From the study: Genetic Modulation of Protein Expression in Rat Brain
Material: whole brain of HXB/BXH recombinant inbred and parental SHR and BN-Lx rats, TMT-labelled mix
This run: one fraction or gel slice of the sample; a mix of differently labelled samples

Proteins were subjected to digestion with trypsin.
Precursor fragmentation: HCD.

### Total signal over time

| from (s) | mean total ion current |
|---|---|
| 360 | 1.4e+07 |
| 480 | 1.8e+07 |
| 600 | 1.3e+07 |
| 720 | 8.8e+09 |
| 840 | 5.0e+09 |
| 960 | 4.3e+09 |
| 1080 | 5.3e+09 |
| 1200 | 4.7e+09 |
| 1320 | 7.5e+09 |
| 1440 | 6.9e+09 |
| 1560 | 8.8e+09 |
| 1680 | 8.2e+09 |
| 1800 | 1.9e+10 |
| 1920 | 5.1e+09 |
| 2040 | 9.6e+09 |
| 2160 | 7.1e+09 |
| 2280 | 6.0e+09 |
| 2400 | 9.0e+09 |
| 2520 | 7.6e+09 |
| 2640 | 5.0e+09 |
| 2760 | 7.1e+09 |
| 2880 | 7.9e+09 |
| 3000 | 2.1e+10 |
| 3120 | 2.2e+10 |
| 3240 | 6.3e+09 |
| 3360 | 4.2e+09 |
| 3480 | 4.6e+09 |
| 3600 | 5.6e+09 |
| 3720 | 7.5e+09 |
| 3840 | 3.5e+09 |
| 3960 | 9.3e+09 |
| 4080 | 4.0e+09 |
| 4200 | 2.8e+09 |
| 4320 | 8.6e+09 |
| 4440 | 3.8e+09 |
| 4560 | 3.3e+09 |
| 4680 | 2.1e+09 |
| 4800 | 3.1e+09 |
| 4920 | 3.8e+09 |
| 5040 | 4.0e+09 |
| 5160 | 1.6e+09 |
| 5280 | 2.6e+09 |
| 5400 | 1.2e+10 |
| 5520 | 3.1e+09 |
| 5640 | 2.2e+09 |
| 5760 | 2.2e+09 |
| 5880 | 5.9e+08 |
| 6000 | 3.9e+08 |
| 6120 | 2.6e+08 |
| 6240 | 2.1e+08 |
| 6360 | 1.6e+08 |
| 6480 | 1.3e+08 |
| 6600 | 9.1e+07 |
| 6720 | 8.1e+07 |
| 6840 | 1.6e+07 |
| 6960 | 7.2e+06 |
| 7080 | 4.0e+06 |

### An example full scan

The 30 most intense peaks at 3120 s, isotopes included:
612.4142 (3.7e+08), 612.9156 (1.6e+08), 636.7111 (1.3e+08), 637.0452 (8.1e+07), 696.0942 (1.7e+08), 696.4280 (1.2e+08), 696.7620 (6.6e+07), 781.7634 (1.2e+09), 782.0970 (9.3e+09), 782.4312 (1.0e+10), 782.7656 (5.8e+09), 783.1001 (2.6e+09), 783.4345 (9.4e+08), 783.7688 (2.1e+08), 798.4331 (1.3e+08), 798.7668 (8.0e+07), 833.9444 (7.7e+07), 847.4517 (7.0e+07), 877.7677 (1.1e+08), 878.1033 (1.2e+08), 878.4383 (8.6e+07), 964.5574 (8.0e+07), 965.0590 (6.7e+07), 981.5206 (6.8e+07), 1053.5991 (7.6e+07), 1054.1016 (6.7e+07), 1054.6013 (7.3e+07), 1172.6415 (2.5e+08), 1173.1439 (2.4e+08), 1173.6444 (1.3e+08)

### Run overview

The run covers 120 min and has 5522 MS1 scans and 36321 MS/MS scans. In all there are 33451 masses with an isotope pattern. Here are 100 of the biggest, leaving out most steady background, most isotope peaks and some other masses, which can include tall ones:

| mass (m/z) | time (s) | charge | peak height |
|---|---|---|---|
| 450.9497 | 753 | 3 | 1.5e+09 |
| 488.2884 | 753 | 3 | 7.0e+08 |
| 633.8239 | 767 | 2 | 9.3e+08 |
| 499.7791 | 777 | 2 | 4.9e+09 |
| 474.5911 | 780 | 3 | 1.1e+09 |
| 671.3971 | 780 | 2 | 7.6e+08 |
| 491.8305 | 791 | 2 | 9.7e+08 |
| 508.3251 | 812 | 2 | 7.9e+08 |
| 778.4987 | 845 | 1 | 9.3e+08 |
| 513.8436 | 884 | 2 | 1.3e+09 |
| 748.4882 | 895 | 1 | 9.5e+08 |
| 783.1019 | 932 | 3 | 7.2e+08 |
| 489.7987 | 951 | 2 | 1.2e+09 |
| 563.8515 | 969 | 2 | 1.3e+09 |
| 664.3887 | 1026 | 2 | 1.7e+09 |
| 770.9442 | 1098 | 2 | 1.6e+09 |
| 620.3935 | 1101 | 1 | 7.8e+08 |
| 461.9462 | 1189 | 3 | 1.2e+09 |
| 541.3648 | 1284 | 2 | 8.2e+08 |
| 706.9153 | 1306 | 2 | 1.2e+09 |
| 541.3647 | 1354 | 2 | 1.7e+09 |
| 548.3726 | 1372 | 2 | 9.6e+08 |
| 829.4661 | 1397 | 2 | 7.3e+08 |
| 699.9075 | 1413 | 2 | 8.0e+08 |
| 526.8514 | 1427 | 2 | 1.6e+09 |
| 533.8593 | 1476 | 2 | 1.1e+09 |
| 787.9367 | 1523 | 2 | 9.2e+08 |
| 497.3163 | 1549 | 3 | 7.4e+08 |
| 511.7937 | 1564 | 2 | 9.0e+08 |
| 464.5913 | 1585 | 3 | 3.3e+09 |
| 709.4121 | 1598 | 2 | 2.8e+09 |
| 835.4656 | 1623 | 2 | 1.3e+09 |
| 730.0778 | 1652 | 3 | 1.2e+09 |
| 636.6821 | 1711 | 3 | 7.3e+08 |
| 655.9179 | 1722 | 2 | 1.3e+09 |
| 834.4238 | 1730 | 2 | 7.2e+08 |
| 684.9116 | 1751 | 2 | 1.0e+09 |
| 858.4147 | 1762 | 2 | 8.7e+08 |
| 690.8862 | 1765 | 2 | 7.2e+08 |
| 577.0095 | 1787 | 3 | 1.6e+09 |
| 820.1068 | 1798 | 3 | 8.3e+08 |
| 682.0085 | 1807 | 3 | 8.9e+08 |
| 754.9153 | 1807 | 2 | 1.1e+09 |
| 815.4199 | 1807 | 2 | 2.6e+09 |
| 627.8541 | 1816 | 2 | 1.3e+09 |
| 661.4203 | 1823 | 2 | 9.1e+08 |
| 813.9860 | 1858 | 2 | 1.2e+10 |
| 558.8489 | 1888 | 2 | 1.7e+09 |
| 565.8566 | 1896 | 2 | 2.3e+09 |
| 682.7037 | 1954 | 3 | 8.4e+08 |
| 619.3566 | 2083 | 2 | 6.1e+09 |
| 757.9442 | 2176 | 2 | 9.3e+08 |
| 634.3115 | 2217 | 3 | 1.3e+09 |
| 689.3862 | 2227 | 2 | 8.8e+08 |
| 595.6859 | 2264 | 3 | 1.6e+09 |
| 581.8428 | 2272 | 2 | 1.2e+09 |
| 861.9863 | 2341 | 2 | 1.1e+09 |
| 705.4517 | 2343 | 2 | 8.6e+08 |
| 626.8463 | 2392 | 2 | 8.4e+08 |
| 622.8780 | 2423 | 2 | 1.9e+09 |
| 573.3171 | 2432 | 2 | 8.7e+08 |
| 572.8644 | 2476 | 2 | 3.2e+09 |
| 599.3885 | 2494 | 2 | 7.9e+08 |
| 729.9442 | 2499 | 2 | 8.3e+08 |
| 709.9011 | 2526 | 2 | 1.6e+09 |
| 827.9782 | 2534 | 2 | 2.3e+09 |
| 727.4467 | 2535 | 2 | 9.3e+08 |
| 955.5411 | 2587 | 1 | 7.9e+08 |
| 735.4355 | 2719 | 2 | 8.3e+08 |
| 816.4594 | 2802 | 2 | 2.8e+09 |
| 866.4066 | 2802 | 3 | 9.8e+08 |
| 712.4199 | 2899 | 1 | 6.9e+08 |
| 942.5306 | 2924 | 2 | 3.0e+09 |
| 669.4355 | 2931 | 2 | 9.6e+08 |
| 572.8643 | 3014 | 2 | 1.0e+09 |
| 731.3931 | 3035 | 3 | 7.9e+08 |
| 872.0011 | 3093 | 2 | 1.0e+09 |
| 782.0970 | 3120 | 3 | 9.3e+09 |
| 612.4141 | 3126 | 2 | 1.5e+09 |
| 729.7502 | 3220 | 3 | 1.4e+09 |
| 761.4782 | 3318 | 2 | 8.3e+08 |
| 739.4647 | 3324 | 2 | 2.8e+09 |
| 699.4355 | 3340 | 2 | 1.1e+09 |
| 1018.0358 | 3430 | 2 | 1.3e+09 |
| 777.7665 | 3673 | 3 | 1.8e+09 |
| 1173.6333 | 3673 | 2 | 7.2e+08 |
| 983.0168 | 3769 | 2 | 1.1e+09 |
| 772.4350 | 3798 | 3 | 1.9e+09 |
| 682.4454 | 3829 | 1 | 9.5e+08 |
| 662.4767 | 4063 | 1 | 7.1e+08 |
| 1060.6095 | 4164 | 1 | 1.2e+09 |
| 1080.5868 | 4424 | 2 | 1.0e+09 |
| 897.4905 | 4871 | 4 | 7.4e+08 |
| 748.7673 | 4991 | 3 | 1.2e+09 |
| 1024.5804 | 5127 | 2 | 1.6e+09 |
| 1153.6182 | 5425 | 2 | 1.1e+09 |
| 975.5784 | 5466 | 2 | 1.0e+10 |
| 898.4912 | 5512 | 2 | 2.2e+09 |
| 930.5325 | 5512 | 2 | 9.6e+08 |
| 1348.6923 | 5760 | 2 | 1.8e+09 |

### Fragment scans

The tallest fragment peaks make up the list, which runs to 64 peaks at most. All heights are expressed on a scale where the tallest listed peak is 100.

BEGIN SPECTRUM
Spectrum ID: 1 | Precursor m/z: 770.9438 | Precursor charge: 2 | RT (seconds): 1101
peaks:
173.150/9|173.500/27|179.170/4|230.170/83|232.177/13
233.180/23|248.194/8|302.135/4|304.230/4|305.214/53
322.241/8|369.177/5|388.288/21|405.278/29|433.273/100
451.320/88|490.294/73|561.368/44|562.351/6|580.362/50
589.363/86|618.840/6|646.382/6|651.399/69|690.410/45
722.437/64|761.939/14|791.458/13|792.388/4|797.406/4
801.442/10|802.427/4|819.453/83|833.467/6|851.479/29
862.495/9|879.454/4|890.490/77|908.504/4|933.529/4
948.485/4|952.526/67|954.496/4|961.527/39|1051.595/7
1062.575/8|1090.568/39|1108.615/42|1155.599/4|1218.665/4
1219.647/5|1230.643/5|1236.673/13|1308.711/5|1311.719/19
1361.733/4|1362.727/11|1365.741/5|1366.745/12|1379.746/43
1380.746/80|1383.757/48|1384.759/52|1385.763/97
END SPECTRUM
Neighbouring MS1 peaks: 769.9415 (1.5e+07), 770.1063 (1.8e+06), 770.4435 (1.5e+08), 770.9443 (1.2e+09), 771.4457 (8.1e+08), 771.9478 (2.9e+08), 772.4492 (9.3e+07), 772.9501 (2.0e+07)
Sequence: (tmtpro)-QGVTEAAEK(tmtpro)
Confidence in the match: 0.99
Source protein: Beta-synuclein (Sncb, Q63754) (or a close relative)
Ion assignments: 433.273 b1, 451.320 y1, 589.363 b3, 819.453 b5, 890.490 b6, 490.294 b2, 651.399 y3, 952.526 y6, 722.437 y4, 305.214 tag ion, 580.362 y2, 690.410 b4, 561.368 a3, 1108.615 y8, 1090.568 b8, 961.527 b7, 851.479 y5, 405.278 a1, 761.939 parent-18^2, 791.458 a5, 801.442 b5-18, 862.495 a6, 1062.575 a8, 1051.595 y7, 562.351 y2-18, 833.467 y5-18, 302.135 int TEA, 933.529 a7, 802.427 b5-17

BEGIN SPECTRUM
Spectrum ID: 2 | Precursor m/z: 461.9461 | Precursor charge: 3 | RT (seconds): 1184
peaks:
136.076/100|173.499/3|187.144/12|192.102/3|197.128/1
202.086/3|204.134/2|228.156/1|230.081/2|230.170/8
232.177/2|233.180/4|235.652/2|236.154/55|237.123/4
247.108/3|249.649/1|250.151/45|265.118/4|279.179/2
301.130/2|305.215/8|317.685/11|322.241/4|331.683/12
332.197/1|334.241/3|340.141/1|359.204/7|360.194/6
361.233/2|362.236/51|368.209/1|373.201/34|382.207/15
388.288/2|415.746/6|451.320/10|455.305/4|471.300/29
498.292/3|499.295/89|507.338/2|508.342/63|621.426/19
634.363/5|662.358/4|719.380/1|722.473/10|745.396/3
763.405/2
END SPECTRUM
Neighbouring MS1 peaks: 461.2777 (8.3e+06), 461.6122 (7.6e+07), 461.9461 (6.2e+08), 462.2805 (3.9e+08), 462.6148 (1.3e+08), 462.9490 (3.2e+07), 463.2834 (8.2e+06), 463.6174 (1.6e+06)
Sequence: (tmtpro)-GHYTIGK(tmtpro)
Confidence in the match: 0.99
Source protein: Tubulin alpha-1A chain (Tuba1a, P68370) (or a close relative)
Ion assignments: 136.076 imm(Y), 499.295 b2, 508.342 y2, 362.236 b1, 250.151 b2^2, 373.201 b4-18^2, 471.300 a2, 621.426 y3, 382.207 b4^2, 331.683 b3^2, 722.473 y4, 451.320 y1, 305.215 tag ion, 634.363 a3, 237.123 int YT-28, 662.358 b3, 265.118 int YT, 247.108 int YT-18, 334.241 a1, 745.396 b4-18, 763.405 b4, 301.130 int HY

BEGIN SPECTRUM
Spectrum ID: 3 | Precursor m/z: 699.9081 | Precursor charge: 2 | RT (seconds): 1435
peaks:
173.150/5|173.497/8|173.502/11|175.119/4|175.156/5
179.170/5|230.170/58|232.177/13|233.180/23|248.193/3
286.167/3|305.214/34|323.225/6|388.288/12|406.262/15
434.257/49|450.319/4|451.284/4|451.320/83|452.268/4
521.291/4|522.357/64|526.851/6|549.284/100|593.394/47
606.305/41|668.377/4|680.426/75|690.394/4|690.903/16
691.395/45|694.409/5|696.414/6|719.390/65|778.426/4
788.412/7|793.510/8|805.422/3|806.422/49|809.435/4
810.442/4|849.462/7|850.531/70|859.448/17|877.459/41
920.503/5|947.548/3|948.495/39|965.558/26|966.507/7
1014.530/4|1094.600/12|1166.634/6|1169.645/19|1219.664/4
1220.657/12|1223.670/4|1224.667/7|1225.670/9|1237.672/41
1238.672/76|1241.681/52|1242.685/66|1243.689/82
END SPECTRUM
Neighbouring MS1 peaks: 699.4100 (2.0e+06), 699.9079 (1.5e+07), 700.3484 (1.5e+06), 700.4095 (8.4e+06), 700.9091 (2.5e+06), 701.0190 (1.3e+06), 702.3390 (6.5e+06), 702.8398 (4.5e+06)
Sequence: (tmtpro)-EDGISAAK(tmtpro)
Confidence in the match: 0.99
Source protein: Guanine nucleotide-binding protein G(o) subunit alpha (Gnao1, P59215)
Ion assignments: 549.284 b2, 451.320 y1, 680.426 y4, 850.531 y6, 719.390 b4, 522.357 y2, 806.422 b5, 434.257 b1, 593.394 y3, 691.395 parent-17^2, 877.459 b6, 606.305 b3, 948.495 b7, 305.214 tag ion, 965.558 y7, 859.448 b6-18, 690.903 parent-18^2, 406.262 a1, 793.510 y5, 849.462 a6, 788.412 b5-18, 920.503 a7, 778.426 a5, 521.291 a2, 947.548 y7-18

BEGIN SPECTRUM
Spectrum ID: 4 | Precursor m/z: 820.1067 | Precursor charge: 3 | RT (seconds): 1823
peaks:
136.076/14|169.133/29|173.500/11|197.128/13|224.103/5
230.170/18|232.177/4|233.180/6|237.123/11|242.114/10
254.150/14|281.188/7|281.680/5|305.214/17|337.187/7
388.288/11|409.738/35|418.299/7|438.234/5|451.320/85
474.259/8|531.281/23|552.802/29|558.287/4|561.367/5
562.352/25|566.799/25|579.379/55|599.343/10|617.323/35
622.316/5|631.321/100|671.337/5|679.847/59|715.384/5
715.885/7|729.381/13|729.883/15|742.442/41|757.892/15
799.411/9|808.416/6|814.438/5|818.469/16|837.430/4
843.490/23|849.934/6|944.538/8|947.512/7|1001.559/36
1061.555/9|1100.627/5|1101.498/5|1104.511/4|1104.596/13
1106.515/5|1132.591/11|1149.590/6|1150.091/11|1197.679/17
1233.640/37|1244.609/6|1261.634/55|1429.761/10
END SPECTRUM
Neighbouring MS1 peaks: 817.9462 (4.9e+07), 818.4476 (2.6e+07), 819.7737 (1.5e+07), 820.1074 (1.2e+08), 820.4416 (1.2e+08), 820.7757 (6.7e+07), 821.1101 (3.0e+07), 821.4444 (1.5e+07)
Sequence: (tmtpro)-LREDENAEPVGTTYQK(tmtpro)
Confidence in the match: 0.99
Source protein: Drebrin (Dbn1, Q07266)
Ion assignments: 631.321 b8^2, 451.320 y1, 679.847 b9^2, 1261.634 b8, 579.379 y2, 742.442 y3, 1233.640 a8, 1001.559 y6, 409.738 b4^2, 169.133 int PV-28, 566.799 b7^2, 562.352 y2-17, 531.281 b6^2, 843.490 y4, 1197.679 y8, 305.214 tag ion, 818.469 b4, 757.892 b11^2, 729.883 b10^2+i, 136.076 imm(Y), 254.150 int PVG, 729.381 b10^2, 197.128 int PV, 1104.596 a7, 1132.591 b7, 599.343 y8^2, 1061.555 b6, 799.411 b12-18^2, 944.538 y5, 474.259 b5^2, 418.299 b1, 947.512 b5, 808.416 b12^2, 1244.609 b8-17, 849.934 b13-18^2, 814.438 parent-17^3, 281.680 y2-17^2, 1100.627 y7, 561.367 y2-18, 671.337 b9-17^2, 622.316 b8-18^2, 558.287 b7-17^2

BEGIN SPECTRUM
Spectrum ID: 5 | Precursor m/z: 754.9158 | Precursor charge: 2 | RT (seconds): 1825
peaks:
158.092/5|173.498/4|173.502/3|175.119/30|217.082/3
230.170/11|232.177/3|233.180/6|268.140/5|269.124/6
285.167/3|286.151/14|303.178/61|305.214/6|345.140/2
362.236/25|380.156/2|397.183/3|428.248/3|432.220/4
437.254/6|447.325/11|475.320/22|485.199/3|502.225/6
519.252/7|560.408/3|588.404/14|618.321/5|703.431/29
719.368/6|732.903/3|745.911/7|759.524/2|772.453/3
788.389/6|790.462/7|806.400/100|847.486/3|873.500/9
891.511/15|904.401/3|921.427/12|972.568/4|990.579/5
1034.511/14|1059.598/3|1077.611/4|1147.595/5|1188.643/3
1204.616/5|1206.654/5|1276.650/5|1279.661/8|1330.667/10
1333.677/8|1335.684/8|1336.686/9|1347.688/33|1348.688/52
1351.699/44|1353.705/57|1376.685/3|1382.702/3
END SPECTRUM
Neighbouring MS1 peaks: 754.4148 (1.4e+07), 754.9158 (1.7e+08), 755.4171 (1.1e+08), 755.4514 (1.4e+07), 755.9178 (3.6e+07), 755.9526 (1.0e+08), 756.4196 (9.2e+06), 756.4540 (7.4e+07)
Sequence: (tmtpro)-GIIDSTVSEQR
Confidence in the match: 0.99
Source protein: Plasma membrane calcium-transporting ATPase 1 (Atp2b1, P11505)
Ion assignments: 806.400 y7, 303.178 y2, 175.119 y1, 703.431 b4, 362.236 b1, 475.320 b2, 891.511 b6, 286.151 y2-17, 1034.511 y9, 588.404 b3, 921.427 y8, 447.325 a2, 873.500 b6-18, 519.252 y4, 745.911 parent-18^2, 790.462 b5, 788.389 y7-18, 305.214 tag ion, 719.368 y6, 502.225 y4-17, 1147.595 y10, 990.579 b7, 618.321 y5, 158.092 y1-17, 1206.654 b9, 1077.611 b8, 432.220 y3, 972.568 b7-18, 904.401 y8-17, 217.082 int SE, 772.453 b5-18, 1059.598 b8-18, 1188.643 b9-18, 285.167 y2-18, 560.408 a3, 345.140 int SEQ

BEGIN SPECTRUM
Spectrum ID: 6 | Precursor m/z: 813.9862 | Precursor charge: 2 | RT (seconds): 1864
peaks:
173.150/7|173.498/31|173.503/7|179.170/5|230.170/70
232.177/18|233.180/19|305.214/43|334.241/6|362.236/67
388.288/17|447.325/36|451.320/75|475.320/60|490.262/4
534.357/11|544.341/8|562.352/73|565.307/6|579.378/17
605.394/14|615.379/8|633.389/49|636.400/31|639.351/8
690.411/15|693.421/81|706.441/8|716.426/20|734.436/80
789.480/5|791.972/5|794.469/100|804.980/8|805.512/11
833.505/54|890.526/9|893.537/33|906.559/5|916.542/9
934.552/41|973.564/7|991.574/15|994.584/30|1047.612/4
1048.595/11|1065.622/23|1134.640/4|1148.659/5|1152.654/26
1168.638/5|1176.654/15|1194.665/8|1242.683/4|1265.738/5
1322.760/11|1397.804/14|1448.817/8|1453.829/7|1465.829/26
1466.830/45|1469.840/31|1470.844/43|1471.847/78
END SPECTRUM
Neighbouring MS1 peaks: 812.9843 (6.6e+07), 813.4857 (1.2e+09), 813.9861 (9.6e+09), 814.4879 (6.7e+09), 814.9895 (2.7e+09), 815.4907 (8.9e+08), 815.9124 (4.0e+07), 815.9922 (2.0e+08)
Sequence: (tmtpro)-GLSATVTGGQK(tmtpro)
Confidence in the match: 0.99
Source protein: Myelin proteolipid protein (Plp1, P60203)
Ion assignments: 794.469 y5, 693.421 y4, 734.436 b5, 451.320 y1, 562.352 b3, 362.236 b1, 475.320 b2, 833.505 b6, 633.389 b4, 305.214 tag ion, 934.552 b7, 447.325 a2, 893.537 y6, 636.400 y3, 994.584 y7, 1152.654 y9, 1065.622 y8, 716.426 b5-18, 579.378 y2, 991.574 b8, 1176.654 b10, 605.394 a4, 534.357 a3, 805.512 a6, 1048.595 b9, 916.542 b7-18, 706.441 a5, 804.980 parent-18^2, 615.379 b4-18, 544.341 b3-18, 973.564 b8-18, 334.241 a1, 1148.659 a10, 906.559 a7, 1265.738 y10, 1047.612 y8-18, 1134.640 y9-18

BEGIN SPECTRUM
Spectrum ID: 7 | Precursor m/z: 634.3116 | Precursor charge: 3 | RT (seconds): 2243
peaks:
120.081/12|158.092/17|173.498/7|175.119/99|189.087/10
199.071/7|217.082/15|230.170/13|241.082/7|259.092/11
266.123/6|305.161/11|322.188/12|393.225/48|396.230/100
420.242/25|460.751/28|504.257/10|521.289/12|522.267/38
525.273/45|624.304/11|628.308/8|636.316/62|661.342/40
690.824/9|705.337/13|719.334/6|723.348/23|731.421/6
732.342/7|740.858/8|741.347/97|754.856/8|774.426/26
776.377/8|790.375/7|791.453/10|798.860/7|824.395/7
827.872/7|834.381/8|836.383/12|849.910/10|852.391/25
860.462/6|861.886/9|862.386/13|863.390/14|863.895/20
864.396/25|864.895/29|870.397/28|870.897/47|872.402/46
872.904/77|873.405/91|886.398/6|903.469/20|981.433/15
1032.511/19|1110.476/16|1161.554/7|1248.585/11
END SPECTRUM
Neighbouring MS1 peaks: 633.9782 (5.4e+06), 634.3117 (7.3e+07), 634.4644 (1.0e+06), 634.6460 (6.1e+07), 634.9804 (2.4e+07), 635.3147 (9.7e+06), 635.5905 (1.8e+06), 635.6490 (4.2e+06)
Sequence: (tmtpro)-DTDSEEEIREAFR
Confidence in the match: 0.99
Source protein: Calmodulin-1 (Calm1, P0DP29) (or a close relative)
Ion assignments: 396.230 y6^2, 175.119 y1, 741.347 y12^2, 636.316 b3, 393.225 y3, 525.273 y8^2, 661.342 y5-17, 522.267 y4, 460.751 y7^2, 774.426 y6-17, 420.242 b1, 852.391 b5, 723.348 b4, 903.469 y7-17, 1032.511 y8-17, 158.092 y1-17, 1110.476 b7, 981.433 b6, 217.082 int TD, 705.337 b4-18, 120.081 imm(F), 322.188 y2, 521.289 b2, 1248.585 y10-17, 259.092 int EE, 624.304 y10-18^2, 305.161 y2-17, 791.453 y6, 504.257 y4-18, 189.087 int TD-28, 690.824 y11^2, 754.856 b10^2, 628.308 parent-18^3, 834.381 b5-18, 790.375 b11^2, 199.071 int TD-18, 1161.554 y9-17, 824.395 a5, 732.342 y12-18^2, 241.082 int EE-18

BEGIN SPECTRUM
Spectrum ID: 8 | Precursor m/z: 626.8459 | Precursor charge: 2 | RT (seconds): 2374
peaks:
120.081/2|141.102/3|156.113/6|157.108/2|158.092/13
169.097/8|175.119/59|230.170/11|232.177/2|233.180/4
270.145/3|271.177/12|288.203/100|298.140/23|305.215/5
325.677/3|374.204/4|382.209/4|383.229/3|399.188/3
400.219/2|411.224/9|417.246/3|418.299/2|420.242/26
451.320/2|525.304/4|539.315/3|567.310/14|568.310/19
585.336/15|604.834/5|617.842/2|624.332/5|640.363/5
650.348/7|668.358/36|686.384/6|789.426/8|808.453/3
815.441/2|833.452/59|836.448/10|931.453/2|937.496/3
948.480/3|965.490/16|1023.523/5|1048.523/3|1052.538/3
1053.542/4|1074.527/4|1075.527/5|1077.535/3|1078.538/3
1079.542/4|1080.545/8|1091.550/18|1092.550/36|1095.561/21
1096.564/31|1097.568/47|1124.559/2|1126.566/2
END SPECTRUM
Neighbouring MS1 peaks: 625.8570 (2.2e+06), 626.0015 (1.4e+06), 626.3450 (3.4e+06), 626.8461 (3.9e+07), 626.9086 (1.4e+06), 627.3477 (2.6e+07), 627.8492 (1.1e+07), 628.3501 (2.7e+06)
Sequence: (tmtpro)-DFTPAELR
Confidence in the match: 0.99
Source protein: Membrane-associated progesterone receptor component 1 (Pgrmc1, P70580)
Ion assignments: 288.203 y2, 175.119 y1, 833.452 y7, 668.358 b3, 420.242 b1, 298.140 int PAE, 568.310 y5-17, 965.490 b6, 585.336 y5, 567.310 b2, 158.092 y1-17, 271.177 y2-17, 836.448 b5, 411.224 int PAEL, 169.097 int PA, 650.348 b3-18, 686.384 y6, 640.363 a3, 305.215 tag ion, 937.496 a6, 141.102 int PA-28, 539.315 a2, 270.145 int TPA, 808.453 a5, 417.246 y3, 399.188 int TPAE, 617.842 parent-18^2, 815.441 y7-18, 120.081 imm(F), 157.108 y1-18, 400.219 y3-17

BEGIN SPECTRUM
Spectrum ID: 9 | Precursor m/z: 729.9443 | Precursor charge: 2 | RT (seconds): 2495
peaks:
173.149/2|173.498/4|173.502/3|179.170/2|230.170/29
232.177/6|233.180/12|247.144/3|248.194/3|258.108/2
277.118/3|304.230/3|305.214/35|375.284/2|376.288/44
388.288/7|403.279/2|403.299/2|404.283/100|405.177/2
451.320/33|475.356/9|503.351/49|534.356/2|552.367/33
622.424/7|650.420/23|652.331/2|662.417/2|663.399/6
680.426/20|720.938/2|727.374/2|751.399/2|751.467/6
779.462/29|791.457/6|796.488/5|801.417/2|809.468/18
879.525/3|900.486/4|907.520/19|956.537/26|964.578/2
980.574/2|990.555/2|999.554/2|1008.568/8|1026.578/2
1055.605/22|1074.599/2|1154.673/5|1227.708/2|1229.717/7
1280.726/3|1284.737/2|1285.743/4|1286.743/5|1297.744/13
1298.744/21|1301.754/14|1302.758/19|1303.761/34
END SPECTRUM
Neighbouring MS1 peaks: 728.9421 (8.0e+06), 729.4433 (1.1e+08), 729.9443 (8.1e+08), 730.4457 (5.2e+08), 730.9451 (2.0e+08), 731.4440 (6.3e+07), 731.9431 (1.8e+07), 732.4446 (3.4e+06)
Sequence: (tmtpro)-VVFEQTK(tmtpro)
Confidence in the match: 0.99
Source protein: Triosephosphate isomerase (Tpi1, P48500)
Ion assignments: 404.283 b1, 503.351 b2, 376.288 a1, 305.214 tag ion, 451.320 y1, 552.367 y2, 779.462 b4, 956.537 y5, 650.420 b3, 1055.605 y6, 680.426 y3, 907.520 b5, 809.468 y4, 475.356 a2, 1008.568 b6, 622.424 a3, 791.457 y4-18, 751.467 a4, 663.399 y3-17, 879.525 a5, 277.118 int FE, 247.144 int VF, 534.356 y2-18, 662.417 y3-18, 720.938 parent-18^2, 980.574 a6, 405.177 int FEQ, 258.108 int EQ, 990.555 b6-18

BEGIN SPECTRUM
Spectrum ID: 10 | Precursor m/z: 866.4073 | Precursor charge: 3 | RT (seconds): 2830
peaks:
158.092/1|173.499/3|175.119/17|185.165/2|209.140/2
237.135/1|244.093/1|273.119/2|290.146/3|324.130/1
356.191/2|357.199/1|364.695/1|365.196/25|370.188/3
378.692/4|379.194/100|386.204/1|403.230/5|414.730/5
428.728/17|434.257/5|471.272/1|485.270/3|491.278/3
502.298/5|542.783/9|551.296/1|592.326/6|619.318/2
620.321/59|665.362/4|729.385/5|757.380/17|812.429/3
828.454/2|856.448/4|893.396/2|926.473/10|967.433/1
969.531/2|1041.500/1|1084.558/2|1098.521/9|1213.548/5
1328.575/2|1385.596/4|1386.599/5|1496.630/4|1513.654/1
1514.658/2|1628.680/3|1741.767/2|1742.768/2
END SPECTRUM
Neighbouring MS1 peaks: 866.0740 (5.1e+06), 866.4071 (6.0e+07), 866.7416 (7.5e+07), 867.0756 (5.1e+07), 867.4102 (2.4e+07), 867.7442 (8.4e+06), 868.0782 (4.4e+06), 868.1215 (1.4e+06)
Sequence: (tmtpro)-EGEHVIDQGDDGDNFYVIDR
Confidence in the match: 0.99
Source protein: cAMP-dependent protein kinase type II-beta regulatory subunit (Prkar2b, P12369)
Ion assignments: 379.194 b4^2, 620.321 b3, 175.119 y1, 757.380 b4, 428.728 b5^2, 926.473 y7, 1098.521 y9, 542.783 b7^2, 592.326 a3, 403.230 y3, 1213.548 y10, 502.298 y4, 434.257 b1, 729.385 a4, 1386.599 y12+i, 1385.596 y12, 665.362 y5, 856.448 b5, 1496.630 y13-17, 485.270 b6^2, 491.278 b2, 290.146 y2, 370.188 b4-18^2, 1628.680 y14, 812.429 y6, 273.119 y2-17, 1328.575 y11, 1742.768 y15+i, 1514.658 y13+i, 1084.558 b7, 209.140 int HV-28, 828.454 a5, 893.396 b14^2, 969.531 b6, 1741.767 y15, 324.130 int GEH, 237.135 int HV, 1041.500 y8, 1513.654 y13, 158.092 y1-17, 244.093 int DQ, 386.204 y3-17

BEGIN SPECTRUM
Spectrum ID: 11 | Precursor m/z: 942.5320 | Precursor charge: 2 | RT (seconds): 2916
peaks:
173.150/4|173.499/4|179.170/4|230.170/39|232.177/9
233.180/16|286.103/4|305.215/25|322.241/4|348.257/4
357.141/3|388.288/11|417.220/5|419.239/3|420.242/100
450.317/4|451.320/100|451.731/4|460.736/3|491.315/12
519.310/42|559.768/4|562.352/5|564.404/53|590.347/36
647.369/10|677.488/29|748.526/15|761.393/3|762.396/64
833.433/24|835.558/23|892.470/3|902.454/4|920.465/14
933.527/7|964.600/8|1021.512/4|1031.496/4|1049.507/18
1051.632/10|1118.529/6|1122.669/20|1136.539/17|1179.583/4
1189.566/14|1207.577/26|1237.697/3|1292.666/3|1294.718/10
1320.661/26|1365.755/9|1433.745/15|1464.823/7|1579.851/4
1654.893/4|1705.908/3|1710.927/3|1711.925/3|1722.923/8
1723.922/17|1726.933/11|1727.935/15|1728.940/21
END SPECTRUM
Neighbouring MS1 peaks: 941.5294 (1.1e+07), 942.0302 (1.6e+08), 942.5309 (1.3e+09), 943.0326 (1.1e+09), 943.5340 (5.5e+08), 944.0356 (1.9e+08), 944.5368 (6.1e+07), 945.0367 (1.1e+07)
Sequence: (tmtpro)-DVAGDASESALLK(tmtpro)
Confidence in the match: 0.99
Source protein: Sodium/potassium-transporting ATPase subunit alpha-3 (Atp1a3, P06687)
Ion assignments: 420.242 b1, 451.320 y1, 762.396 b5, 564.404 y2, 519.310 b2, 590.347 b3, 677.488 y3, 1207.577 b10, 1320.661 b11, 305.215 tag ion, 833.433 b6, 835.558 y5, 1122.669 y8, 1049.507 b8, 1136.539 b9, 1433.745 b12, 748.526 y4, 1189.566 b10-18, 920.465 b7, 491.315 a2, 1294.718 y10, 647.369 b4, 1051.632 y7, 1365.755 y11, 964.600 y6, 933.527 parent-18^2, 1464.823 y12, 1118.529 b9-18, 562.352 a3, 1031.496 b8-18, 1021.512 a8, 1179.583 a10, 902.454 b7-18, 1292.666 a11, 1237.697 y9, 892.470 a7

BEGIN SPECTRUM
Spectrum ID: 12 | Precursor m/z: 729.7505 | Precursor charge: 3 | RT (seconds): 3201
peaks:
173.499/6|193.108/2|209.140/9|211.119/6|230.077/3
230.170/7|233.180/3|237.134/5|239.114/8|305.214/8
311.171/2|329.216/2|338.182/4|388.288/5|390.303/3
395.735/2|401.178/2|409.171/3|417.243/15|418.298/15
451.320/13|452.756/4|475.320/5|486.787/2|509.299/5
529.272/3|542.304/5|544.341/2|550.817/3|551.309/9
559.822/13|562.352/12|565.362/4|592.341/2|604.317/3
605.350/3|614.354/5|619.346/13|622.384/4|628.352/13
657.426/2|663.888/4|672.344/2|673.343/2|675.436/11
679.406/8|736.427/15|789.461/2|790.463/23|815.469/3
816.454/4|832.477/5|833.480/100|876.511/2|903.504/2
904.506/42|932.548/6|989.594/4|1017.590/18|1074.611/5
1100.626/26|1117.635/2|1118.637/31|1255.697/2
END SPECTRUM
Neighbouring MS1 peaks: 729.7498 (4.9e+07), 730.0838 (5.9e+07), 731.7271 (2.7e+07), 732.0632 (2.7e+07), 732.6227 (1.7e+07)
Sequence: (tmtpro)-IGSLDNITHVPGGGNK(tmtpro)
Confidence in the match: 0.99
Source protein: Microtubule-associated protein tau (Mapt, P19332)
Ion assignments: 833.480 y6, 904.506 b6, 1118.637 b8, 1100.626 b8-18, 790.463 b5, 1017.590 b7, 417.243 y6^2, 418.298 b1, 736.427 y5, 628.352 b9^2, 619.346 b9-18^2, 451.320 y1, 562.352 b3, 675.436 b4, 209.140 int HV-28, 679.406 y4, 305.214 tag ion, 239.114 int TH, 211.119 int TH-28, 932.548 y7, 475.320 b2, 237.134 int HV, 338.182 int THV, 989.594 a7, 816.454 y6-17, 622.384 y3, 565.362 y2, 390.303 a1, 230.077 int DN, 876.511 a6, 1255.697 b9, 311.171 int VPGG, 544.341 b3-18, 657.426 b4-18

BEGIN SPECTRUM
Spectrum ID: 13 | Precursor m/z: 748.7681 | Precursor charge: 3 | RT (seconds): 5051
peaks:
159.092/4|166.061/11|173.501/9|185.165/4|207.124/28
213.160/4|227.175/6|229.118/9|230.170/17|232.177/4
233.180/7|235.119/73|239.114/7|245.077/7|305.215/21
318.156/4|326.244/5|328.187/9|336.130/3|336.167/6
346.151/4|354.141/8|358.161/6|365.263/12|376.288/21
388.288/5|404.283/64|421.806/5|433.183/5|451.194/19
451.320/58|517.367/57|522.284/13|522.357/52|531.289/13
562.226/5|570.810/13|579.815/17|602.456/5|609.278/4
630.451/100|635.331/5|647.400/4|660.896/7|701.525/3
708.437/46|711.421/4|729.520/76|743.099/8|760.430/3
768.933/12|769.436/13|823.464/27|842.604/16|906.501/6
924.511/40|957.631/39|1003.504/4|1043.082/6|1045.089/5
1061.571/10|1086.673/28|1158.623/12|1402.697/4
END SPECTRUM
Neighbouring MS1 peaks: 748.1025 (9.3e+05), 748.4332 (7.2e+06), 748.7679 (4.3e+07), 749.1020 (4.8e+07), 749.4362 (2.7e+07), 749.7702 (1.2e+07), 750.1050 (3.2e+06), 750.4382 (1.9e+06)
Sequence: (tmtpro)-VLLVIDEPHTDWAK(tmtpro)
Confidence in the match: 0.99
Source protein: Synapsin-1 (Syn1, P09951)
Ion assignments: 630.451 b3, 729.520 b4, 235.119 int PH, 404.283 b1, 451.320 y1, 517.367 b2, 522.357 y2, 708.437 y3, 924.511 y5, 957.631 b6, 1086.673 b7, 207.124 int PH-28, 823.464 y4, 376.288 a1, 305.215 tag ion, 451.194 int PHTD, 579.815 y7^2, 842.604 b5, 522.284 y6-18^2, 531.289 y6^2, 570.810 y7-18^2, 769.436 b11^2+i, 768.933 b11^2, 1158.623 y7, 1061.571 y6, 229.118 int ID, 328.187 int VID, 743.099 parent-17^3, 354.141 int HTD, 239.114 int HT, 245.077 int DE, 660.896 b9^2, 336.167 int PHT, 906.501 y5-18, 358.161 int IDE, 227.175 int LL, 326.244 int LLV, 602.456 a3, 635.331 y8-18^2, 711.421 b10^2, 318.156 int PHT-18, 159.092 imm(W), 185.165 int LV-28, 1402.697 y9, 213.160 int LV, 701.525 a4, 336.130 int HTD-18

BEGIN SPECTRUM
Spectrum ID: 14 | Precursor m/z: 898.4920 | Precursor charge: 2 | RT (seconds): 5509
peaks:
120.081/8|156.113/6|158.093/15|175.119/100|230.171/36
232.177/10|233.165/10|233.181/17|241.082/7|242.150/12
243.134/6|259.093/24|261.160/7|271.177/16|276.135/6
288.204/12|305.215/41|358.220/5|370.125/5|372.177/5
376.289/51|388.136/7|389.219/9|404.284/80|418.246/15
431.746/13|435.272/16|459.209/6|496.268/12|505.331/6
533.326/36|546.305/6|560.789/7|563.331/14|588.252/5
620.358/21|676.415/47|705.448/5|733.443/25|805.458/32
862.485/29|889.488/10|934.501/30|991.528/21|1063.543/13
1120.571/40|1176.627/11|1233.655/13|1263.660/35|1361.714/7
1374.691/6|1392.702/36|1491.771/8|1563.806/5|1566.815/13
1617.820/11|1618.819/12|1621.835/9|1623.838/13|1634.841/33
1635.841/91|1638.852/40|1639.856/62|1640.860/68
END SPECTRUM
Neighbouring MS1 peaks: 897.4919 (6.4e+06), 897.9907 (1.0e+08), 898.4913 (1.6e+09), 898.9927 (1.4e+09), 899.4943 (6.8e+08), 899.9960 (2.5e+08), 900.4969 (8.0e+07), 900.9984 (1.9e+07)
Sequence: (tmtpro)-VESLEEEIQFLR
Confidence in the match: 0.99
Source protein: Glial fibrillary acidic protein (Gfap, P47819)
Ion assignments: 175.119 y1, 404.284 b1, 376.289 a1, 676.415 y5, 305.215 tag ion, 1120.571 b7, 1392.702 y11, 533.326 b2, 1263.660 y10, 805.458 y6, 934.501 y7, 862.485 b5, 733.443 b4, 259.093 int EE, 620.358 b3, 991.528 b6, 271.177 y2-17, 435.272 y3, 418.246 y3-17, 158.093 y1-17, 563.331 y4, 1063.543 y8, 1233.655 b8, 288.204 y2, 242.150 int IQ, 1176.627 y9, 889.488 parent-18^2, 233.165 int FL-28, 389.219 int IQF, 120.081 imm(F), 388.136 int EEE, 1361.714 b9, 241.082 int EE-18, 261.160 int FL, 546.305 y4-17, 243.134 int LE, 505.331 a2, 1374.691 y11-18, 276.135 int QF, 459.209 int ESLE, 370.125 int EEE-18, 705.448 a4, 372.177 int LEE

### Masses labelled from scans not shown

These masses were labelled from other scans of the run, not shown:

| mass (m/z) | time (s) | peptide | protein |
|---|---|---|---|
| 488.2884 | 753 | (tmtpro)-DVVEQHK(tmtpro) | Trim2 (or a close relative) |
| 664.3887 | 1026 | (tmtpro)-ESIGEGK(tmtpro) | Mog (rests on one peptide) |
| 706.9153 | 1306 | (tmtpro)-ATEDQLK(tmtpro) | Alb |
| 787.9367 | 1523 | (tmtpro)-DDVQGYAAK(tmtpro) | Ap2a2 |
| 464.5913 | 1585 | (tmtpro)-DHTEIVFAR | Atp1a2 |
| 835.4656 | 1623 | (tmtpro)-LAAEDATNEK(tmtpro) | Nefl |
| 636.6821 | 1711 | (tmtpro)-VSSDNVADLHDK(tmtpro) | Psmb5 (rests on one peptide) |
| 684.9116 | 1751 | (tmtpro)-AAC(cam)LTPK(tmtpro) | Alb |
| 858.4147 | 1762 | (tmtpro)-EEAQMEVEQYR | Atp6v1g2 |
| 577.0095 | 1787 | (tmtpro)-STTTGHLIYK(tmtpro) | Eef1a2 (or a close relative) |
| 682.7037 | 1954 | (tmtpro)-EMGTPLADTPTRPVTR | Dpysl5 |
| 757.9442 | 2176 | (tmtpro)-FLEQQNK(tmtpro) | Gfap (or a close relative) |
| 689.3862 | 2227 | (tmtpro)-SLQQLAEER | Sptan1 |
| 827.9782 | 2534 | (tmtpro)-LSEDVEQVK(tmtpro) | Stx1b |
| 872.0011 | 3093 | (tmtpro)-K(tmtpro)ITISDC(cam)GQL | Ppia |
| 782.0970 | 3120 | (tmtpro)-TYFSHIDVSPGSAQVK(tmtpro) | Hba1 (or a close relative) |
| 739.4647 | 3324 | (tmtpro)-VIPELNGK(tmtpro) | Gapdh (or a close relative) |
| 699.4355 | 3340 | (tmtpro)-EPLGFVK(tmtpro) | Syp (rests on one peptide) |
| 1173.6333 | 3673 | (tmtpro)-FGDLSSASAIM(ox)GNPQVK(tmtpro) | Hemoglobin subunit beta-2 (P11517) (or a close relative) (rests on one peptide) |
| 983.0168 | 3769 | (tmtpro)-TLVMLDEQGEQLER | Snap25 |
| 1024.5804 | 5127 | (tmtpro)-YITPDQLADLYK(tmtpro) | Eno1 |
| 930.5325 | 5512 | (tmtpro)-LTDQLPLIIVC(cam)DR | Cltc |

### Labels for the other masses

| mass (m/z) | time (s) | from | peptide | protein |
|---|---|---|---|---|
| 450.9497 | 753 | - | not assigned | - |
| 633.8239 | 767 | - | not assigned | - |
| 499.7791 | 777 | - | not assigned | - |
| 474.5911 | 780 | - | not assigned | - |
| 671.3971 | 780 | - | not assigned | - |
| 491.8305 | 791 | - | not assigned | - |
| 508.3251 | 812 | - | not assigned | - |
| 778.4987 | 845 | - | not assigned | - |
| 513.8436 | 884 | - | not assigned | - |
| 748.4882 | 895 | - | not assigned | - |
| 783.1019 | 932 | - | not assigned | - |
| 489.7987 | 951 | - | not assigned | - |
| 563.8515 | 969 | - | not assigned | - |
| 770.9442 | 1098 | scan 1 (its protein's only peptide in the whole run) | (tmtpro)-QGVTEAAEK(tmtpro) | Sncb (or a close relative) (rests on one peptide) |
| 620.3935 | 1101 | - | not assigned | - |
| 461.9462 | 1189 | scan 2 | (tmtpro)-GHYTIGK(tmtpro) | Tuba1a (or a close relative) |
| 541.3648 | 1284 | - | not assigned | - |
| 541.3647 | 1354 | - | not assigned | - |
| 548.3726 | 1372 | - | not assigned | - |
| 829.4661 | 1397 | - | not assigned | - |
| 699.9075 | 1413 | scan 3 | (tmtpro)-EDGISAAK(tmtpro) | Gnao1 |
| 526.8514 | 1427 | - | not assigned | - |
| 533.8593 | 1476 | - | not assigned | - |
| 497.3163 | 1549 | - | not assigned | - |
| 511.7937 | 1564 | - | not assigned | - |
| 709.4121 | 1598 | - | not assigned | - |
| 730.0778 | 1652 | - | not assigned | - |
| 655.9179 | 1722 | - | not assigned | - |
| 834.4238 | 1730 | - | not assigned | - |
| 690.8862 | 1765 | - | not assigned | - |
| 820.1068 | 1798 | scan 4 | (tmtpro)-LREDENAEPVGTTYQK(tmtpro) | Dbn1 |
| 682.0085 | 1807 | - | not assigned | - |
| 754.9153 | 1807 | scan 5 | (tmtpro)-GIIDSTVSEQR | Atp2b1 |
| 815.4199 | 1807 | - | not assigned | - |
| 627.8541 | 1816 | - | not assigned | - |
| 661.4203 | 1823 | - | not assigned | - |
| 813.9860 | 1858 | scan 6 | (tmtpro)-GLSATVTGGQK(tmtpro) | Plp1 |
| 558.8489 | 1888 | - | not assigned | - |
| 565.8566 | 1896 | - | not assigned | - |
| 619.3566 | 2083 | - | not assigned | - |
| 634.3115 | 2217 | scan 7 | (tmtpro)-DTDSEEEIREAFR | Calm1 (or a close relative) |
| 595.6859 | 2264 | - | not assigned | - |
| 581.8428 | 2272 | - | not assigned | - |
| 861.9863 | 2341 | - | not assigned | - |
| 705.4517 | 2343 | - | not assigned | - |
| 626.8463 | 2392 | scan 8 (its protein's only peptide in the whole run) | (tmtpro)-DFTPAELR | Pgrmc1 (rests on one peptide) |
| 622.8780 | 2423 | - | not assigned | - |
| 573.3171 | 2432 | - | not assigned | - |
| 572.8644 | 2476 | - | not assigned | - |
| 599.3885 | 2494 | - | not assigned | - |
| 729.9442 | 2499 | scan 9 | (tmtpro)-VVFEQTK(tmtpro) | Tpi1 |
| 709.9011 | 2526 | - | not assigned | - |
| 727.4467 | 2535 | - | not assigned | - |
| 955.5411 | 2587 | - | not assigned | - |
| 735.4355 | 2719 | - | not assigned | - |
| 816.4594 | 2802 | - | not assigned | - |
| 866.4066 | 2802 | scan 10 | (tmtpro)-EGEHVIDQGDDGDNFYVIDR | Prkar2b |
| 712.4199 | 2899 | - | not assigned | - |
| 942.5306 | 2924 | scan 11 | (tmtpro)-DVAGDASESALLK(tmtpro) | Atp1a3 |
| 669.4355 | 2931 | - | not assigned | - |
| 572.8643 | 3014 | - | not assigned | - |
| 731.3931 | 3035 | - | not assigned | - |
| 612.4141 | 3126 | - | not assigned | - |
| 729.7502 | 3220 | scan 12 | (tmtpro)-IGSLDNITHVPGGGNK(tmtpro) | Mapt |
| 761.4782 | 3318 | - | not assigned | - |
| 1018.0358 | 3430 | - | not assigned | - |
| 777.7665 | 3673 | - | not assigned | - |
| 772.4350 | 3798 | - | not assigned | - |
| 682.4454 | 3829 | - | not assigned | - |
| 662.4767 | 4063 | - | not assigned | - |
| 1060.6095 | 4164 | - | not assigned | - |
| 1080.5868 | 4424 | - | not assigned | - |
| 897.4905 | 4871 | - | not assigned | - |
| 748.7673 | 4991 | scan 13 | (tmtpro)-VLLVIDEPHTDWAK(tmtpro) | Syn1 |
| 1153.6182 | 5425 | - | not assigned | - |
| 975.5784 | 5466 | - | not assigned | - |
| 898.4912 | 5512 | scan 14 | (tmtpro)-VESLEEEIQFLR | Gfap |
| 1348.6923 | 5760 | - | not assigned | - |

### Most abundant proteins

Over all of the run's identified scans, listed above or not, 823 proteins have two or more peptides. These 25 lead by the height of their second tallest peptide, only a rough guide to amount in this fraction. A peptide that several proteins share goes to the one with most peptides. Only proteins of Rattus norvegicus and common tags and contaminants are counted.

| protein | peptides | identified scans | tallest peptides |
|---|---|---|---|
| Syntaxin-1B (Stx1b, P61265) | 3 | 48 | 2.3e+09 1.9e+09 9.9e+07 |
| Albumin (Alb, P02770) | 10 | 51 | 1.2e+09 1.0e+09 5.8e+08 |
| Glial fibrillary acidic protein (Gfap, P47819) | 8 | 28 | 2.2e+09 9.3e+08 6.6e+08 |
| Dihydropyrimidinase-related protein 5 (Dpysl5, Q9JHU0) | 3 | 19 | 8.4e+08 5.3e+08 0 |
| Glyceraldehyde-3-phosphate dehydrogenase (Gapdh, P04797) | 2 | 38 | 2.8e+09 5.1e+08 |
| Spectrin beta chain (Sptbn1, A6JQC5) | 13 | 53 | 6.0e+08 4.9e+08 3.8e+08 |
| Spectrin alpha chain, non-erythrocytic 1 (Sptan1, P16086) | 8 | 30 | 8.8e+08 4.4e+08 8.0e+07 |
| Synaptosomal-associated protein 25 (Snap25, P60881) | 7 | 65 | 1.1e+09 4.1e+08 4.0e+08 |
| Actin, cytoplasmic 2 (Actg1, P63259) (or a close relative) | 7 | 112 | 4.2e+09 3.9e+08 7.0e+07 |
| V-type proton ATPase subunit B, brain isoform (Atp6v1b2, P62815) | 3 | 13 | 3.9e+08 3.9e+08 2.1e+07 |
| Sodium/potassium-transporting ATPase subunit alpha-3 (Atp1a3, P06687) | 4 | 388 | 3.0e+09 3.7e+08 7.2e+07 |
| Alpha-enolase (Eno1, P04764) | 6 | 162 | 1.6e+09 3.7e+08 6.5e+07 |
| Tubulin alpha-1A chain (Tuba1a, P68370) (or a close relative) | 10 | 109 | 1.2e+09 3.7e+08 1.9e+08 |
| Dihydropyrimidinase-related protein 1 (Crmp1, Q62950) | 4 | 54 | 4.0e+09 3.1e+08 2.9e+07 |
| Heat shock cognate 71 kDa protein (Hspa8, P63018) | 9 | 40 | 4.8e+08 3.0e+08 2.6e+08 |
| Sodium/potassium-transporting ATPase subunit alpha-2 (Atp1a2, P06686) | 11 | 34 | 3.3e+09 2.7e+08 1.3e+08 |
| Myosin-9 (Myh9, Q62812) | 8 | 25 | 2.9e+08 2.7e+08 1.4e+07 |
| Alpha-actinin-1 (Actn1, Q9Z1P2) | 5 | 22 | 7.5e+08 2.7e+08 1.7e+08 |
| cAMP-dependent protein kinase catalytic subunit alpha (Prkaca, P27791) | 3 | 11 | 3.9e+08 2.7e+08 2.0e+07 |
| Target of myb1 like 2 membrane trafficking protein (Tom1l2, A0A8I5ZP70) | 5 | 14 | 4.1e+08 2.5e+08 1.1e+08 |
| Glutamate dehydrogenase 1, mitochondrial (Glud1, P10860) | 2 | 7 | 2.5e+08 2.5e+08 |
| Drebrin (Dbn1, Q07266) | 3 | 12 | 8.3e+08 2.4e+08 3.7e+07 |
| T-complex protein 1 subunit delta (Cct4, Q7TPB1) | 3 | 8 | 3.0e+08 2.4e+08 1.7e+06 |
| 14-3-3 protein theta (Ywhaq, P68255) | 4 | 10 | 3.1e+08 2.3e+08 7.1e+06 |
| Guanine nucleotide-binding protein G(o) subunit alpha (Gnao1, P59215) | 5 | 9 | 8.0e+08 2.3e+08 4.1e+07 |